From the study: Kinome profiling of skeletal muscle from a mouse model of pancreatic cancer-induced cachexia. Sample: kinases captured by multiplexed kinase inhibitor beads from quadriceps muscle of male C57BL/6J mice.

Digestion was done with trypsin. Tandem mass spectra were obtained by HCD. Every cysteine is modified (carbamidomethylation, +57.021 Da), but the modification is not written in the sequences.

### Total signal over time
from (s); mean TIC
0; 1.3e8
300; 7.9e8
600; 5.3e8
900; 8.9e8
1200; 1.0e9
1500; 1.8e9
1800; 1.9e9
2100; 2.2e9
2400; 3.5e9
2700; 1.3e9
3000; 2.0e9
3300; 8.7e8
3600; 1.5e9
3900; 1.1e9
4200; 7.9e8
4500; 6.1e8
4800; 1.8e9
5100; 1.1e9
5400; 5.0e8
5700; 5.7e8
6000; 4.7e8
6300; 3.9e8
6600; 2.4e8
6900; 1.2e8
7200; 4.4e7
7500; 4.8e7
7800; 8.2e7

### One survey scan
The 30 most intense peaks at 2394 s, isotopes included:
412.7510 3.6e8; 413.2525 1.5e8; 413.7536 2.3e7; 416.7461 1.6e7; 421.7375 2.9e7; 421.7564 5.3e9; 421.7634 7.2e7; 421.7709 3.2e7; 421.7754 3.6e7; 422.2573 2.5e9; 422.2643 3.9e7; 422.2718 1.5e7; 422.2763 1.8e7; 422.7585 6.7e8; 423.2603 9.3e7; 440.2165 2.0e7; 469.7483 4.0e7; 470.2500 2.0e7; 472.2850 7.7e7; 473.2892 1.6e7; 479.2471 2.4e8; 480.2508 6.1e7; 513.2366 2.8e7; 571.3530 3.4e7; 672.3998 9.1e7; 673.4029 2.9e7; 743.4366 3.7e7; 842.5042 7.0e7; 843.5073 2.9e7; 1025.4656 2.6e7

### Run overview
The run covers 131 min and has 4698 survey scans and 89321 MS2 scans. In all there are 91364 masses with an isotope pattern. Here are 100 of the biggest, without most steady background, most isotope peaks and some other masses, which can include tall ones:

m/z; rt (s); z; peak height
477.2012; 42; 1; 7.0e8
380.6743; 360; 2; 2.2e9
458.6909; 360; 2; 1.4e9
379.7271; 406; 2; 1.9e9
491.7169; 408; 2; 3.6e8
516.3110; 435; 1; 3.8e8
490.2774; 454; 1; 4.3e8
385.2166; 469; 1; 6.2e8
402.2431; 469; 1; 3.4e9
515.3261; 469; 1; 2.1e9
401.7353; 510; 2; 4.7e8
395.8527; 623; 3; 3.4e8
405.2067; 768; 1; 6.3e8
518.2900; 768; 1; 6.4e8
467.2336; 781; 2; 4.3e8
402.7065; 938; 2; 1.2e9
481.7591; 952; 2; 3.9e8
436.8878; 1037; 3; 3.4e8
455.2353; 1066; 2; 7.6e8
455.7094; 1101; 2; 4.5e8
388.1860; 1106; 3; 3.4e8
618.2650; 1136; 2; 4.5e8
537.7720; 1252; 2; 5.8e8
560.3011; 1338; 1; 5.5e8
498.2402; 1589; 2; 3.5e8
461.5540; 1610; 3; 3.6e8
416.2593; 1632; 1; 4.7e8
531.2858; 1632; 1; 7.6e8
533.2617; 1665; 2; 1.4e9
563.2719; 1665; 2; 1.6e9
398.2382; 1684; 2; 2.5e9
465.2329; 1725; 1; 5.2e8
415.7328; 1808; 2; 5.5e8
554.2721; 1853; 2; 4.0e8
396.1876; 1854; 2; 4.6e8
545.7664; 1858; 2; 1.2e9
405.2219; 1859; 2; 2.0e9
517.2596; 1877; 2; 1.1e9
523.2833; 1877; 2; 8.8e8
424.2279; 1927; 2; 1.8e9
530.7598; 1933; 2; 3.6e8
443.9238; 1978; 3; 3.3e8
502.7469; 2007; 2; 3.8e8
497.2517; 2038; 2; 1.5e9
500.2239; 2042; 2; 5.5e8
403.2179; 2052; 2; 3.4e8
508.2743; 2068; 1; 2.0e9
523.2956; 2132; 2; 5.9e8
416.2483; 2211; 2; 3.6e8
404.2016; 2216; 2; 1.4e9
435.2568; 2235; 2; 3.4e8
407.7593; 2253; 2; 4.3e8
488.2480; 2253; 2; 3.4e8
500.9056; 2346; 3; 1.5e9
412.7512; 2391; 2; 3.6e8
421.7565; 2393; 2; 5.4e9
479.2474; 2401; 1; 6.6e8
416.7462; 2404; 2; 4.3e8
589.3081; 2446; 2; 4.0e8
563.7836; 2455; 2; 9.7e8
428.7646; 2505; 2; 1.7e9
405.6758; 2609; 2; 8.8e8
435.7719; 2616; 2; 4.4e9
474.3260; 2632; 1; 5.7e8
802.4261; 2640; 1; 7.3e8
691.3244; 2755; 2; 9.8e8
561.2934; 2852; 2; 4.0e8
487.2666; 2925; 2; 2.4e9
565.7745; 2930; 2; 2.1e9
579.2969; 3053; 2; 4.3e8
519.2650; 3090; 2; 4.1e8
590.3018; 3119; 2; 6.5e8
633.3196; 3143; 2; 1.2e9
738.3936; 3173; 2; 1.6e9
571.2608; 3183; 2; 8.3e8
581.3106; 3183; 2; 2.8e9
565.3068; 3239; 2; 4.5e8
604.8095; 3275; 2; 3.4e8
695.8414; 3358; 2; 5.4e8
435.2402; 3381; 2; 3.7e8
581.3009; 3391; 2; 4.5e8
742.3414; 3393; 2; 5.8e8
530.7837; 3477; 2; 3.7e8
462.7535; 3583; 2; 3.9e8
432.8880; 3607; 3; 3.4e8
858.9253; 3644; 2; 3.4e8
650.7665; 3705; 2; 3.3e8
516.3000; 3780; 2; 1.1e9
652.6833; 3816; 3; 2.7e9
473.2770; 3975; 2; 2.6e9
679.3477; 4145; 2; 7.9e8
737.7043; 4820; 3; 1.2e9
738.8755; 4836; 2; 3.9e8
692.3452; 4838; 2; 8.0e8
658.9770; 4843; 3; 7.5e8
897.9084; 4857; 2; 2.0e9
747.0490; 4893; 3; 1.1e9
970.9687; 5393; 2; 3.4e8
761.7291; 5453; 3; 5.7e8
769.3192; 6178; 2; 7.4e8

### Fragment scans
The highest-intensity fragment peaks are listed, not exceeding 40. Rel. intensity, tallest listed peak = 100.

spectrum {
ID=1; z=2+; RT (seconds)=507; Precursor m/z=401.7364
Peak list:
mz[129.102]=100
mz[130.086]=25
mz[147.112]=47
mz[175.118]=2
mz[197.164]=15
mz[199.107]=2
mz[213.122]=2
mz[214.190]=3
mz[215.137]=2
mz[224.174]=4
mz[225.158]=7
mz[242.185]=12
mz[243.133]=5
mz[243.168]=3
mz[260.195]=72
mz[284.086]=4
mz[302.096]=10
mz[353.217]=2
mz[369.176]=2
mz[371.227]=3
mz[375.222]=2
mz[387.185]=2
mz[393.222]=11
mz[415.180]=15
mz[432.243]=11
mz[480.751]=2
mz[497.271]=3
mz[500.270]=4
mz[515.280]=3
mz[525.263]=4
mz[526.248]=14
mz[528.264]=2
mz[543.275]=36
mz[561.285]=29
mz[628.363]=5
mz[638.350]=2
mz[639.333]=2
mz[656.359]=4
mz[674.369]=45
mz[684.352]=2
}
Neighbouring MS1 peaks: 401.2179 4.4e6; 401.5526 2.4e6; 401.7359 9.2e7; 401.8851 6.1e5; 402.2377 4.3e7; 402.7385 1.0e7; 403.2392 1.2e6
Candidate peptides:
#1 KLEGDLK, 50%
#2 KLEGDIK, 50%
The sequence fits with Ile and with Leu.
Source protein: Myosin-4 (Myh4, Q5SX39) (or a close relative)
Peak annotations (best match):
mz,ion
129.102,y1-H2O
130.086,y1-NH3
147.112,y1
214.190,a2
215.137,LE-CO internal
224.174,b2-H2O
225.158,b2-NH3
242.185,b2
243.133,LE internal
243.168,y2-NH3
260.195,y2
284.086,EGD-H2O internal
302.096,EGD internal
353.217,b3-H2O
371.227,b3
375.222,y3
393.222,parent-NH3++
415.180,LEGD internal
432.243,y4
515.280,a5
525.263,b5-H2O
526.248,b5-NH3
543.275,b5
561.285,y5
628.363,a6
638.350,b6-H2O
639.333,b6-NH3
656.359,b6
674.369,y6

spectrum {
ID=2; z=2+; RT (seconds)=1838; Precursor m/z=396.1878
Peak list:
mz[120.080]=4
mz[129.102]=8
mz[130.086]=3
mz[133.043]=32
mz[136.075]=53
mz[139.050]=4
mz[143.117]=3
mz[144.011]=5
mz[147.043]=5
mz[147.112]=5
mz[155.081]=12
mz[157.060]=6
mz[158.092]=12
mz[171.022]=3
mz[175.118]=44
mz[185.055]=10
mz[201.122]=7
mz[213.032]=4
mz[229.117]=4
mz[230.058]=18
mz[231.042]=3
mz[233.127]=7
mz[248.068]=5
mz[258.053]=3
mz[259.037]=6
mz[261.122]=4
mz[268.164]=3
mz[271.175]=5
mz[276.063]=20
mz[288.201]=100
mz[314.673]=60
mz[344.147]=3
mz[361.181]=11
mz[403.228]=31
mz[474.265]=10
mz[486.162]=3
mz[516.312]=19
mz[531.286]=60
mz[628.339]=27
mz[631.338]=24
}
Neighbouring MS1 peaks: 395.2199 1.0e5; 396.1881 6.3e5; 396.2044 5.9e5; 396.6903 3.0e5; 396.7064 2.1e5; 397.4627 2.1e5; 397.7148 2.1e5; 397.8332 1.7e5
Candidate peptides:
#1 DAMADIR, 95%
Source protein: Coiled-coil domain-containing protein 158 (Ccdc158, Q8CDI6)
Peak annotations:
mz,ion
158.092,y1-NH3
175.118,y1
271.175,y2-NH3
288.201,y2
403.228,y3
474.265,y4
486.162,b5-H2O

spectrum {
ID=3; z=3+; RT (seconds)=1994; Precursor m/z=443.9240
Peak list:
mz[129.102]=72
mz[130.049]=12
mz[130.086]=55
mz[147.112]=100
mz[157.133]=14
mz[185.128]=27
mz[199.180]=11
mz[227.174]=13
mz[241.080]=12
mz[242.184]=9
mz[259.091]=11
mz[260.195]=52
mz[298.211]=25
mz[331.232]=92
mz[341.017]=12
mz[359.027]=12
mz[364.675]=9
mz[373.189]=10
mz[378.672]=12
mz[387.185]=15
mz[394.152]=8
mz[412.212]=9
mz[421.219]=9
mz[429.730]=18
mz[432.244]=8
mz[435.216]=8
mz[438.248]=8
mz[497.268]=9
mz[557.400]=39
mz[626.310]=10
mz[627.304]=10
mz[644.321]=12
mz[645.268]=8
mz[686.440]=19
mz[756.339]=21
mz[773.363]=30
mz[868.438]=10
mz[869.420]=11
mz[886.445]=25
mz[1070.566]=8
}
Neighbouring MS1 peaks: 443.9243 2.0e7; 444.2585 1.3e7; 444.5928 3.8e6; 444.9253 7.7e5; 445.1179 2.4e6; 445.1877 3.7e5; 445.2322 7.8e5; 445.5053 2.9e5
Candidate peptides:
#1 KKEEEELIALK, 99%
Source protein: Troponin T, fast skeletal muscle (Tnnt3, Q9QZ47) (or a close relative)
Peak annotations:
mz,ion
129.102,b2++
130.086,y1-NH3
147.112,y1
157.133,IA-CO internal
185.128,IA internal
199.180,LI-CO internal
227.174,LI internal
241.080,EE-H2O internal
242.184,y2-H2O
259.091,EE internal
260.195,y2
298.211,LIA internal
331.232,y3
378.672,b6-NH3++
387.185,b6++
435.216,b7-NH3++
438.248,parent-NH3+++
497.268,b4-H2O
557.400,y5
626.310,b5-H2O
644.321,b5
686.440,y6
756.339,b6-NH3
773.363,b6
868.438,b7-H2O
869.420,b7-NH3
886.445,b7
1070.566,b9

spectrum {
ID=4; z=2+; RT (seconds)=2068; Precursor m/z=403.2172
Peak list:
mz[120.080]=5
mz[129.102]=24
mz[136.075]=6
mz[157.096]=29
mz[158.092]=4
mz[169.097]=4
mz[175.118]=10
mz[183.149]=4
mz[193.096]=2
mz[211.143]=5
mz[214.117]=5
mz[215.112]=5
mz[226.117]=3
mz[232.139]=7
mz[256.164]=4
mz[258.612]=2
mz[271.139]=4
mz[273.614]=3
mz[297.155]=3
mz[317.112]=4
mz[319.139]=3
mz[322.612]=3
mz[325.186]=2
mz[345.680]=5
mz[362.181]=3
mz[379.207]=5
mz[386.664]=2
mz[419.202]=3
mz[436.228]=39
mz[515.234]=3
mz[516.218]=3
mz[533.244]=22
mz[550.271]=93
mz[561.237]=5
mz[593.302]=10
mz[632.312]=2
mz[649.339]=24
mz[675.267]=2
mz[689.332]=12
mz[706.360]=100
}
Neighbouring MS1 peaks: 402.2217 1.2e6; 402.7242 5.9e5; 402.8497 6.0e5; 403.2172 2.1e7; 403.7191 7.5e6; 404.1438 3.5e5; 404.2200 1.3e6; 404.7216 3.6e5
Candidate peptides:
#1 VGVNGFGR, 99%
Source protein: Glyceraldehyde-3-phosphate dehydrogenase (Gapdh, P16858)
Peak annotations:
mz,ion
120.080,immonium F
129.102,a2
157.096,b2
158.092,y1-NH3
175.118,y1
214.117,VN internal
215.112,y2-NH3
232.139,y2
256.164,b3
271.139,GVN internal
319.139,NGF internal
362.181,y3-NH3
379.207,y3
419.202,y4-NH3
436.228,y4
533.244,y5-NH3
550.271,y5
632.312,y6-NH3
649.339,y6
689.332,y7-NH3
706.360,y7

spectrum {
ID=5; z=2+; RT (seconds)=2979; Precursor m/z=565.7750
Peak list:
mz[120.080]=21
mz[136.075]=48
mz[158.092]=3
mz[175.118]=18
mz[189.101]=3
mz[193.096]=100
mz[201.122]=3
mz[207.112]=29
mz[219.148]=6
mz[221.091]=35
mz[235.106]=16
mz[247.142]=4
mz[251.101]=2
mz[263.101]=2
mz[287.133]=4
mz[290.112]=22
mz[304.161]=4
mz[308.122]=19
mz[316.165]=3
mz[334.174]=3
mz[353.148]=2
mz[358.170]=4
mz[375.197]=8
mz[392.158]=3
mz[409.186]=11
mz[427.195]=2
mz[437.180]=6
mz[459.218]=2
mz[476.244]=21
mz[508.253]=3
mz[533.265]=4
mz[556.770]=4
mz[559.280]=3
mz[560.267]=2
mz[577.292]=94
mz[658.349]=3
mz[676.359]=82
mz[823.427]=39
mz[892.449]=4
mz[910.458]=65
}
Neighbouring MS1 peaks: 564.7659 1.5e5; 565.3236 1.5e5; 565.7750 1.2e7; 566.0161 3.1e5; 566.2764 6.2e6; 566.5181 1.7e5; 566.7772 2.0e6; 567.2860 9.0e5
Candidate peptides:
#1 GYSFVTTAER, 99%
Source protein: Actin, alpha skeletal muscle (Acta1, P68134) (or a close relative)
Peak annotations:
mz,ion
120.080,immonium F
136.075,immonium Y
158.092,y1-NH3
175.118,y1
193.096,a2
201.122,VT internal
207.112,SF-CO internal
219.148,FV-CO internal
221.091,b2
235.106,SF internal
247.142,FV internal
251.101,YS internal
287.133,y2-NH3
290.112,b3-H2O
304.161,y2
308.122,b3
316.165,SFV-H2O internal
334.174,SFV internal
358.170,y3-NH3
375.197,y3
437.180,b4-H2O
459.218,y4-NH3
476.244,y4
556.770,parent-H2O++
559.280,y5-H2O
560.267,y5-NH3
577.292,y5
658.349,y6-H2O
676.359,y6
823.427,y7
892.449,y8-H2O
910.458,y8

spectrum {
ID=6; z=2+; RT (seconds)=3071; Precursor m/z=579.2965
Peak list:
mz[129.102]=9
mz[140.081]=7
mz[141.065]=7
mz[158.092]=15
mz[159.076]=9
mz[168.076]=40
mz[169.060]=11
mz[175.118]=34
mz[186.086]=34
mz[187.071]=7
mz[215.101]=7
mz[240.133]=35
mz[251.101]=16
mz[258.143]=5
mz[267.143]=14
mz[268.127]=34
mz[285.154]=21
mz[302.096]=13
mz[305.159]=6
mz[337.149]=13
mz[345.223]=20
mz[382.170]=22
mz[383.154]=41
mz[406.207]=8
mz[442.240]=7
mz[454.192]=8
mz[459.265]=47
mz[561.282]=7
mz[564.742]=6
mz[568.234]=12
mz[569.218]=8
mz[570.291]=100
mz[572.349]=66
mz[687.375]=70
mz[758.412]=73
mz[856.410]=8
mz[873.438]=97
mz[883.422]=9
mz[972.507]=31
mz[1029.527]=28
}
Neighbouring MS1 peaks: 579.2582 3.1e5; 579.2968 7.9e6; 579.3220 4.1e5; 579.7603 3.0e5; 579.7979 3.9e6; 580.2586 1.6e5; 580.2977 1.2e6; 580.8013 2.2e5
Candidate peptides:
#1 QGVDADINGLR, 99%
Source protein: Keratin, type I cytoskeletal 9 (KRT9, P35527, Homo sapiens) (or a close relative), a common contaminant
Peak annotations:
mz,ion
158.092,a2
159.076,DA-CO internal
168.076,b2-H2O
169.060,b2-NH3
175.118,y1
186.086,b2
187.071,DA internal
215.101,VD internal
267.143,b3-H2O
268.127,b3-NH3
285.154,b3
302.096,DAD internal
345.223,y3
382.170,b4-H2O
383.154,b4-NH3
442.240,y4-NH3
454.192,b5-NH3
459.265,y4
568.234,b6-H2O
569.218,b6-NH3
570.291,parent-H2O++
572.349,y5
687.375,y6
758.412,y7
856.410,y8-NH3
873.438,y8
972.507,y9
1029.527,y10

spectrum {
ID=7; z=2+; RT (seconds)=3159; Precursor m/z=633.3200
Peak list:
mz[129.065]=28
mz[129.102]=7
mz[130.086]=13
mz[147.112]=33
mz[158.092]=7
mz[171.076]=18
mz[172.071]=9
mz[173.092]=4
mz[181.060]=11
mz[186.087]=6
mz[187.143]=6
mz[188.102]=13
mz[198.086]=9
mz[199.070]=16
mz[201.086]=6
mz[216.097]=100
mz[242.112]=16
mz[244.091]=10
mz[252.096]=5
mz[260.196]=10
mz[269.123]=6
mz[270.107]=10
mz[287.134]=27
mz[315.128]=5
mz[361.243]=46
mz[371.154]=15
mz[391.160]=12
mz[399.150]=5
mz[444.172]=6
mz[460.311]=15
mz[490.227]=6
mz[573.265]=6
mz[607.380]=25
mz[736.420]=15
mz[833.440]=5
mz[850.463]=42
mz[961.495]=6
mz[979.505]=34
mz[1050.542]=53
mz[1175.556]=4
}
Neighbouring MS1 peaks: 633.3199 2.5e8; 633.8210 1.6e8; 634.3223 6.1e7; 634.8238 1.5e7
Candidate peptides:
#1 TNAENEFVTIK, 99%
Source protein: Keratin, type II cytoskeletal 1 (KRT1, P04264, Homo sapiens) (or a close relative), a common contaminant
Peak annotations:
mz,ion
129.102,y1-H2O
130.086,y1-NH3
147.112,y1
158.092,NA-CO internal
173.092,AE-CO internal
186.087,NA internal
188.102,a2
198.086,b2-H2O
199.070,b2-NH3
201.086,AE internal
216.097,b2
244.091,EN internal
260.196,y2
269.123,b3-H2O
270.107,b3-NH3
287.134,b3
315.128,NAE internal
361.243,y3
391.160,NEF internal
399.150,b4-NH3
444.172,AENE internal
460.311,y4
490.227,NEFV internal
607.380,y5
736.420,y6
833.440,y7-NH3
850.463,y7
961.495,y8-H2O
979.505,y8
1050.542,y9

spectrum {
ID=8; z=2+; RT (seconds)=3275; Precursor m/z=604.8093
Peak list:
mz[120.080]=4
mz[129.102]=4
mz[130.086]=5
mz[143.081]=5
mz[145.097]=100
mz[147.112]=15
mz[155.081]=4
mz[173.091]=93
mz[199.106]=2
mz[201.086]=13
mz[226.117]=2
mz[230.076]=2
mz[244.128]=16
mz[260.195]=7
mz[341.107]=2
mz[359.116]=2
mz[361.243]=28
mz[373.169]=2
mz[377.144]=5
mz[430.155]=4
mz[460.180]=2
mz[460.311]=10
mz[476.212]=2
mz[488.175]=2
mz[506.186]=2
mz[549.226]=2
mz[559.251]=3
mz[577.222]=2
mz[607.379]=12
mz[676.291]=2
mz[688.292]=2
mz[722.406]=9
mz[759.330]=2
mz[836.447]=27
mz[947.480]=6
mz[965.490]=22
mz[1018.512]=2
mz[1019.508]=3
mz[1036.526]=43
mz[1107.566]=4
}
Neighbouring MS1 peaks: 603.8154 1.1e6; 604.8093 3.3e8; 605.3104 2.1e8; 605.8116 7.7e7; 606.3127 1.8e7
Candidate peptides:
#1 TAAENDFVTLK, 99%
Source protein: Keratin, type II cytoskeletal 2 epidermal (KRT2, P35908, Homo sapiens) (or a close relative), a common contaminant
Peak annotations:
mz,ion
120.080,immonium F
129.102,y1-H2O
130.086,y1-NH3
143.081,AA internal
145.097,a2
147.112,y1
155.081,b2-H2O
173.091,b2
201.086,AE internal
226.117,b3-H2O
230.076,ND internal
244.128,b3
260.195,y2
341.107,END-H2O internal
359.116,END internal
361.243,y3
373.169,b4
377.144,NDF internal
430.155,AEND internal
460.311,y4
476.212,NDFV internal
506.186,ENDF internal
607.379,y5
722.406,y6
836.447,y7
947.480,y8-H2O
965.490,y8
1018.512,y9-H2O
1019.508,y9-NH3
1036.526,y9
1107.566,y10

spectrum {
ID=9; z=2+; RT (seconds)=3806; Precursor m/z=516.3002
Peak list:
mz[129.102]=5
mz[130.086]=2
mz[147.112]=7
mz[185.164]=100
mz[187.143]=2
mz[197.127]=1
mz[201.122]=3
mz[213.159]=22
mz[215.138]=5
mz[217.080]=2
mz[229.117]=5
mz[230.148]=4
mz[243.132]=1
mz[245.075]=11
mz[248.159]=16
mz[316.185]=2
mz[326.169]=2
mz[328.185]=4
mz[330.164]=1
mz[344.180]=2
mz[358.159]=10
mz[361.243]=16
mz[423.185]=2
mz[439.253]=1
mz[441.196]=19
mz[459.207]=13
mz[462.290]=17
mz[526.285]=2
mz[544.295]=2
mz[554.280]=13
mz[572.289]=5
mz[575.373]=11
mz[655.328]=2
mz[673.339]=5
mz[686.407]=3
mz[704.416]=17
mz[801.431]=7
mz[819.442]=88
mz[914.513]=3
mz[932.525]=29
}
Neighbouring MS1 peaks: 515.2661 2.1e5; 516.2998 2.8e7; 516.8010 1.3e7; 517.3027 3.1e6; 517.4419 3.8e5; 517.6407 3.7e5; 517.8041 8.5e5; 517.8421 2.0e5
Candidate peptides:
#1 VLDELTLTK, 99%
Source protein: Keratin, type I cytoskeletal 10 (KRT10, P13645, Homo sapiens) (or a close relative), a common contaminant
Peak annotations:
mz,ion
129.102,y1-H2O
130.086,y1-NH3
147.112,y1
185.164,a2
187.143,LT-CO internal
197.127,LT-H2O internal
201.122,LD-CO internal
213.159,b2
215.138,LT internal
217.080,DE-CO internal
229.117,LD internal
230.148,y2-H2O
243.132,EL internal
245.075,DE internal
248.159,y2
316.185,TLT internal
326.169,ELT-H2O internal
328.185,b3
344.180,ELT internal
358.159,LDE internal
361.243,y3
459.207,DELT internal
462.290,y4
575.373,y5
686.407,y6-H2O
704.416,y6
801.431,y7-H2O
819.442,y7
914.513,y8-H2O
932.525,y8

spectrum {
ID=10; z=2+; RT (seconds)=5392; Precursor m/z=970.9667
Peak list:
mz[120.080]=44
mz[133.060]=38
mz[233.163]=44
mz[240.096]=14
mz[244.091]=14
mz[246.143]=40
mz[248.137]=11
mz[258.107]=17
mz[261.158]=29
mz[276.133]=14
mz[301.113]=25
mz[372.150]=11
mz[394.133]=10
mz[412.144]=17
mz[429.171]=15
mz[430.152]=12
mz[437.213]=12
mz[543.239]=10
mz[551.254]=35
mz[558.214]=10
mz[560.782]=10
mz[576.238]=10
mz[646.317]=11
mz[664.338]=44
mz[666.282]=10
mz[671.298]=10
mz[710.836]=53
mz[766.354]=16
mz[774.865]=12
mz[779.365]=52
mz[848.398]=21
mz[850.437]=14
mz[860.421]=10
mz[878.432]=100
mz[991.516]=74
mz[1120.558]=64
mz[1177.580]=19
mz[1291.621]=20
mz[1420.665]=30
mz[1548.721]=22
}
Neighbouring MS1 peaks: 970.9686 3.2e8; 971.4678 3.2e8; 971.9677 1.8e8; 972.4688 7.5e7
Candidate peptides:
#1 LGEHNIDVLEGNEQFIN, 99%
Source protein: Trypsin (P00761, Sus scrofa), a common contaminant
Peak annotations:
mz,ion
120.080,immonium F
133.060,y1
233.163,FI-CO internal
240.096,EQ-H2O internal
244.091,NE internal
246.143,y2
248.137,QF-CO internal
258.107,EQ internal
261.158,FI internal
276.133,QF internal
301.113,EGN internal
372.150,NEQ internal
429.171,GNEQ internal
430.152,EGNE internal
437.213,b4
551.254,b5
560.782,b10++
646.317,b12++
664.338,b6
710.836,b13++
766.354,b14-NH3++
774.865,b14++
779.365,b7
848.398,b15++
850.437,a8
860.421,b8-H2O
878.432,b8
991.516,b9
1120.558,b10
1177.580,b11
1291.621,b12
1420.665,b13
1548.721,b14

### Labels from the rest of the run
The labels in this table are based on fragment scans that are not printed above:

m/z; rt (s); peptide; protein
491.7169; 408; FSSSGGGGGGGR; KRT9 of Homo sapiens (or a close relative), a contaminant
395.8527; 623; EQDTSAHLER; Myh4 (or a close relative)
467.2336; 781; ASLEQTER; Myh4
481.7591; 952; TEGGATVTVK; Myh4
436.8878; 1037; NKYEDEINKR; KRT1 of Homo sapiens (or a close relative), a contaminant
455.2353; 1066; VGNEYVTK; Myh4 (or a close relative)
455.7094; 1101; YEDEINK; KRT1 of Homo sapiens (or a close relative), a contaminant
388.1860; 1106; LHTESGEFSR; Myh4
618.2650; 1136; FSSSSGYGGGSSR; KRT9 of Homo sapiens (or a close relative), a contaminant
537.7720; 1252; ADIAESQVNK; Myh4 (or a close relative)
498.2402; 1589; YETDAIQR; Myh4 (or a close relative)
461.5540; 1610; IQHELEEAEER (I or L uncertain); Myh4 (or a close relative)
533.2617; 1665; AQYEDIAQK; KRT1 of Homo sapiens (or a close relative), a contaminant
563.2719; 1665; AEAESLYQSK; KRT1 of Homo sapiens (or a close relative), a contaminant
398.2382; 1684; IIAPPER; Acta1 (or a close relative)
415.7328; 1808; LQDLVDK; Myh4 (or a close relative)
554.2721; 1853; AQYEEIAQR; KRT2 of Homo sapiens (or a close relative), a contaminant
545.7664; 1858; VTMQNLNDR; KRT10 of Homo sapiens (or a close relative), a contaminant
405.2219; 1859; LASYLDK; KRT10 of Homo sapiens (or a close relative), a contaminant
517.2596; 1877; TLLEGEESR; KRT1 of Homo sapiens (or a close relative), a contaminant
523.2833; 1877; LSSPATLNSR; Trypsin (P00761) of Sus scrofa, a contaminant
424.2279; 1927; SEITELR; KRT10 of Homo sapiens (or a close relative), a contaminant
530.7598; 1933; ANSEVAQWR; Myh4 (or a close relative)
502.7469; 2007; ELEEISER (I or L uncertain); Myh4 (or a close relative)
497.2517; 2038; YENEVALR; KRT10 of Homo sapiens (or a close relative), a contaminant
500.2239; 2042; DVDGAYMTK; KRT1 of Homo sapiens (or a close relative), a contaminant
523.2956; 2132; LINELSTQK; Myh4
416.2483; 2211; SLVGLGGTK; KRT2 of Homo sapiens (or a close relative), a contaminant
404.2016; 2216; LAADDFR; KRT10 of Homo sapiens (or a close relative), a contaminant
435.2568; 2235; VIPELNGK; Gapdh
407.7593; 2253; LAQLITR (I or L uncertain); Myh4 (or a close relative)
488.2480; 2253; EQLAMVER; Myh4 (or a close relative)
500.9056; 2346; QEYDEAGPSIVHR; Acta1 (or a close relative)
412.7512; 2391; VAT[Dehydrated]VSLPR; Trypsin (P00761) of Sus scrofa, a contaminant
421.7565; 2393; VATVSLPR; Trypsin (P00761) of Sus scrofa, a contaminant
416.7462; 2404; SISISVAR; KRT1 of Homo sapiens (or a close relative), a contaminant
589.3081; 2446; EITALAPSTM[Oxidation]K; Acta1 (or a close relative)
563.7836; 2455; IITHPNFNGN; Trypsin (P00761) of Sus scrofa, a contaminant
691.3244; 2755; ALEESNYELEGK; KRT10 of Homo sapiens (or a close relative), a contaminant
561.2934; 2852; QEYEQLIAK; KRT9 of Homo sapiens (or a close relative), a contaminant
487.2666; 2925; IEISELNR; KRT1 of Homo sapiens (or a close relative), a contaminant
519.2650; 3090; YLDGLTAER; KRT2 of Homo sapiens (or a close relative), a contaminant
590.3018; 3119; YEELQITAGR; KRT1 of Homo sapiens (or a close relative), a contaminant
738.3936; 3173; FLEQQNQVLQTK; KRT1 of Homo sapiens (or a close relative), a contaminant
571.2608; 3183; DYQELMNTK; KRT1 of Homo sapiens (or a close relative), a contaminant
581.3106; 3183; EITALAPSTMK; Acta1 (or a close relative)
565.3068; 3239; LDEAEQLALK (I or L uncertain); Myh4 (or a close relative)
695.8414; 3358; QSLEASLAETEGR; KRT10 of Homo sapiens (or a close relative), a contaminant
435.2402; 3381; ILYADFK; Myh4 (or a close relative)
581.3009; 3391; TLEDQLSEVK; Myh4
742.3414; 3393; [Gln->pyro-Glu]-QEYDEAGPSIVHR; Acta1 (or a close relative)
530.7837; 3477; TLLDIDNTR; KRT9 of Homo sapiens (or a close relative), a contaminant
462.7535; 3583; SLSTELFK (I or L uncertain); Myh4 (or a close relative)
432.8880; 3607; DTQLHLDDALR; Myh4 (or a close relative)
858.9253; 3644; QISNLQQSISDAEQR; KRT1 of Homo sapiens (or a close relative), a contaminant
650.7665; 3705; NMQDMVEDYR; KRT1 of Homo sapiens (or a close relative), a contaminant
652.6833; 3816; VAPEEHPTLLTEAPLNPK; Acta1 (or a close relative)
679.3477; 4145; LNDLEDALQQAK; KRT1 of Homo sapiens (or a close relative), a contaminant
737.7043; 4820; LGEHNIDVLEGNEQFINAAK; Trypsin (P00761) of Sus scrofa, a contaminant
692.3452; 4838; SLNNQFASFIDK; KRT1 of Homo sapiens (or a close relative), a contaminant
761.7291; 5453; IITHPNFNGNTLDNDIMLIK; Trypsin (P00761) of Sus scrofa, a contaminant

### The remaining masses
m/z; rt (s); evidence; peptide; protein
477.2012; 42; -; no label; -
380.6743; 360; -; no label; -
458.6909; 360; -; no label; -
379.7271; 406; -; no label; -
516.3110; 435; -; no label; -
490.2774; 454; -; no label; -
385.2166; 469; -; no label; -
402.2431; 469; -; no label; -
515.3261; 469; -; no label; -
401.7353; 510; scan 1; KLEGDLK (I or L uncertain); Myh4 (or a close relative)
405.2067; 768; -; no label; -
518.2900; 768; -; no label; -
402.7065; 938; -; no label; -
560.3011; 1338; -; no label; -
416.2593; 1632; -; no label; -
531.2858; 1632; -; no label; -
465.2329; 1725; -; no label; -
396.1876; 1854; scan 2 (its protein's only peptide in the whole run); DAMADIR; Ccdc158 (rests on one peptide)
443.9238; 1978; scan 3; KKEEEELIALK; Tnnt3 (or a close relative)
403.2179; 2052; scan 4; VGVNGFGR; Gapdh
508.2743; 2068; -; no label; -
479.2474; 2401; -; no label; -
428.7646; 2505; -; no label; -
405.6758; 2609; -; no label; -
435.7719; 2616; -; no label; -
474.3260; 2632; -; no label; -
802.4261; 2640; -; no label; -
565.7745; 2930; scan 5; GYSFVTTAER; Acta1 (or a close relative)
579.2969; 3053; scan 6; QGVDADINGLR; KRT9 of Homo sapiens (or a close relative), a contaminant
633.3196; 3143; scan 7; TNAENEFVTIK; KRT1 of Homo sapiens (or a close relative), a contaminant
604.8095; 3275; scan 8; TAAENDFVTLK; KRT2 of Homo sapiens (or a close relative), a contaminant
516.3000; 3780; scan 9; VLDELTLTK; KRT10 of Homo sapiens (or a close relative), a contaminant
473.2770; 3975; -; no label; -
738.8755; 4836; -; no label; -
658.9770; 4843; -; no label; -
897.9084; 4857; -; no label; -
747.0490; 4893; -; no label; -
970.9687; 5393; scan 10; LGEHNIDVLEGNEQFIN; Trypsin (P00761) of Sus scrofa, a contaminant
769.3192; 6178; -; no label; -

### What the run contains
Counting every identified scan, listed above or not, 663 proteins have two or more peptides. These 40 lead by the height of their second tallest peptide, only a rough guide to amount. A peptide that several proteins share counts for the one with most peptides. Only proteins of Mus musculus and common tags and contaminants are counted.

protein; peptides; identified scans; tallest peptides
Actin, alpha skeletal muscle (Acta1, P68134); 134; 1426; 3.8e9 2.8e9 2.7e9
Keratin, type I cytoskeletal 10 (KRT10, P13645, Homo sapiens), a common contaminant; 121; 653; 2.0e9 1.8e9 1.5e9
Keratin, type II cytoskeletal 1 (KRT1, P04264, Homo sapiens), a common contaminant; 164; 1124; 2.4e9 1.6e9 1.6e9
Trypsin (P00761, Sus scrofa), a common contaminant; 63; 587; 5.4e9 1.2e9 9.7e8
Myosin-4 (Myh4, Q5SX39); 392; 2351; 7.6e8 5.9e8 5.9e8
Keratin, type I cytoskeletal 9 (KRT9, P35527, Homo sapiens), a common contaminant; 109; 593; 4.5e8 4.3e8 4.0e8
Keratin, type II cytoskeletal 2 epidermal (KRT2, P35908, Homo sapiens), a common contaminant; 106; 471; 4.6e8 4.1e8 4.0e8
Glyceraldehyde-3-phosphate dehydrogenase (Gapdh, P16858); 61; 221; 3.4e8 3.4e8 2.5e8
Troponin T, fast skeletal muscle (Tnnt3, Q9QZ47); 38; 137; 3.3e8 2.8e8 2.2e8
Glycogen phosphorylase, muscle form (Pygm, Q9WUB3); 124; 383; 1.7e8 1.4e8 1.4e8
Y-box-binding protein 3 (Ybx3, Q9JKB3); 39; 132; 1.9e9 1.2e8 1.0e8
trypsin (Try10, Q792Z1); 8; 51; 1.5e8 1.2e8 4.5e6
Keratin, type II cytoskeletal 5 (KRT5, P13647, Homo sapiens), a common contaminant; 45; 133; 1.2e8 1.1e8 8.5e7
Sarcoplasmic/endoplasmic reticulum calcium ATPase 1 (Atp2a1, Q8R429); 72; 234; 1.5e8 1.0e8 9.8e7
Collagen alpha-1(I) chain (Col1a1, P11087); 39; 181; 7.3e7 7.1e7 6.0e7
Calsequestrin-1 (Casq1, O09165); 33; 66; 6.7e7 6.4e7 2.0e7
ADP/ATP translocase 1 (Slc25a4, P48962); 29; 61; 6.4e7 6.2e7 5.1e7
Keratin, type I cytoskeletal 14 (KRT14, P02533, Homo sapiens), a common contaminant; 42; 109; 7.6e7 6.0e7 4.9e7
Collagen alpha-2(I) chain (Col1a2, Q01149); 51; 133; 5.5e7 4.9e7 4.9e7
Troponin I, fast skeletal muscle (Tnni2, P13412); 9; 26; 6.3e7 4.7e7 4.0e7
Myosin-1 (Myh1, Q5SX40); 51; 159; 4.9e7 4.5e7 4.5e7
Calcium/calmodulin-dependent protein kinase type II subunit gamma (Camk2g, Q923T9); 41; 75; 4.6e7 4.0e7 2.5e7
Myomesin 2 (Myom2, Q14BI5); 109; 230; 4.7e7 3.7e7 3.5e7
Histone H2B type 1-C/E/G (H2bc4, Q6ZWY9) (or a close relative); 9; 24; 3.5e7 3.2e7 2.0e7
Ribosyldihydronicotinamide dehydrogenase [quinone] (Nqo2, Q9JI75); 26; 48; 3.8e7 3.0e7 1.9e7
Myosin light chain 1/3, skeletal muscle isoform (Myl1, P05977); 17; 44; 4.7e7 3.0e7 2.2e7
Nebulin (Neb, A0A571BF46); 504; 829; 3.0e7 2.8e7 2.3e7
Hornerin (HRNR, Q86YZ3, Homo sapiens), a common contaminant; 70; 132; 2.9e7 2.7e7 2.5e7
Titin (Ttn, A2ASS6); 1858; 2980; 2.8e7 2.6e7 2.2e7
Creatine kinase M-type (Ckm, P07310); 20; 58; 2.9e7 2.6e7 2.3e7
Myozenin-1 (Myoz1, Q9JK37); 19; 63; 4.4e7 2.5e7 2.4e7
Caveolae-associated protein 1 (Cavin1, O54724); 24; 46; 2.3e7 2.2e7 1.1e7
Myomesin-1 (Myom1, Q62234); 109; 192; 2.2e7 2.1e7 1.6e7
Calcium/calmodulin-dependent protein kinase type II subunit alpha (Camk2a, P11798); 9; 21; 2.4e7 2.1e7 5.4e6
Transitional endoplasmic reticulum ATPase (Vcp, Q01853); 70; 127; 2.2e7 2.0e7 1.9e7
Myosin regulatory light chain 11 (Myl11, P97457); 18; 44; 2.6e7 2.0e7 1.3e7
Alpha-actinin-3 (Actn3, O88990); 77; 135; 2.1e7 1.9e7 1.5e7
cAMP-dependent protein kinase catalytic subunit alpha (Prkaca, P05132); 23; 34; 1.9e7 1.9e7 1.3e7
Desmin (Des, P31001); 34; 71; 2.0e7 1.8e7 1.7e7
Delta(3,5)-Delta(2,4)-dienoyl-CoA isomerase, mitochondrial (Ech1, O35459); 19; 35; 1.9e7 1.8e7 1.7e7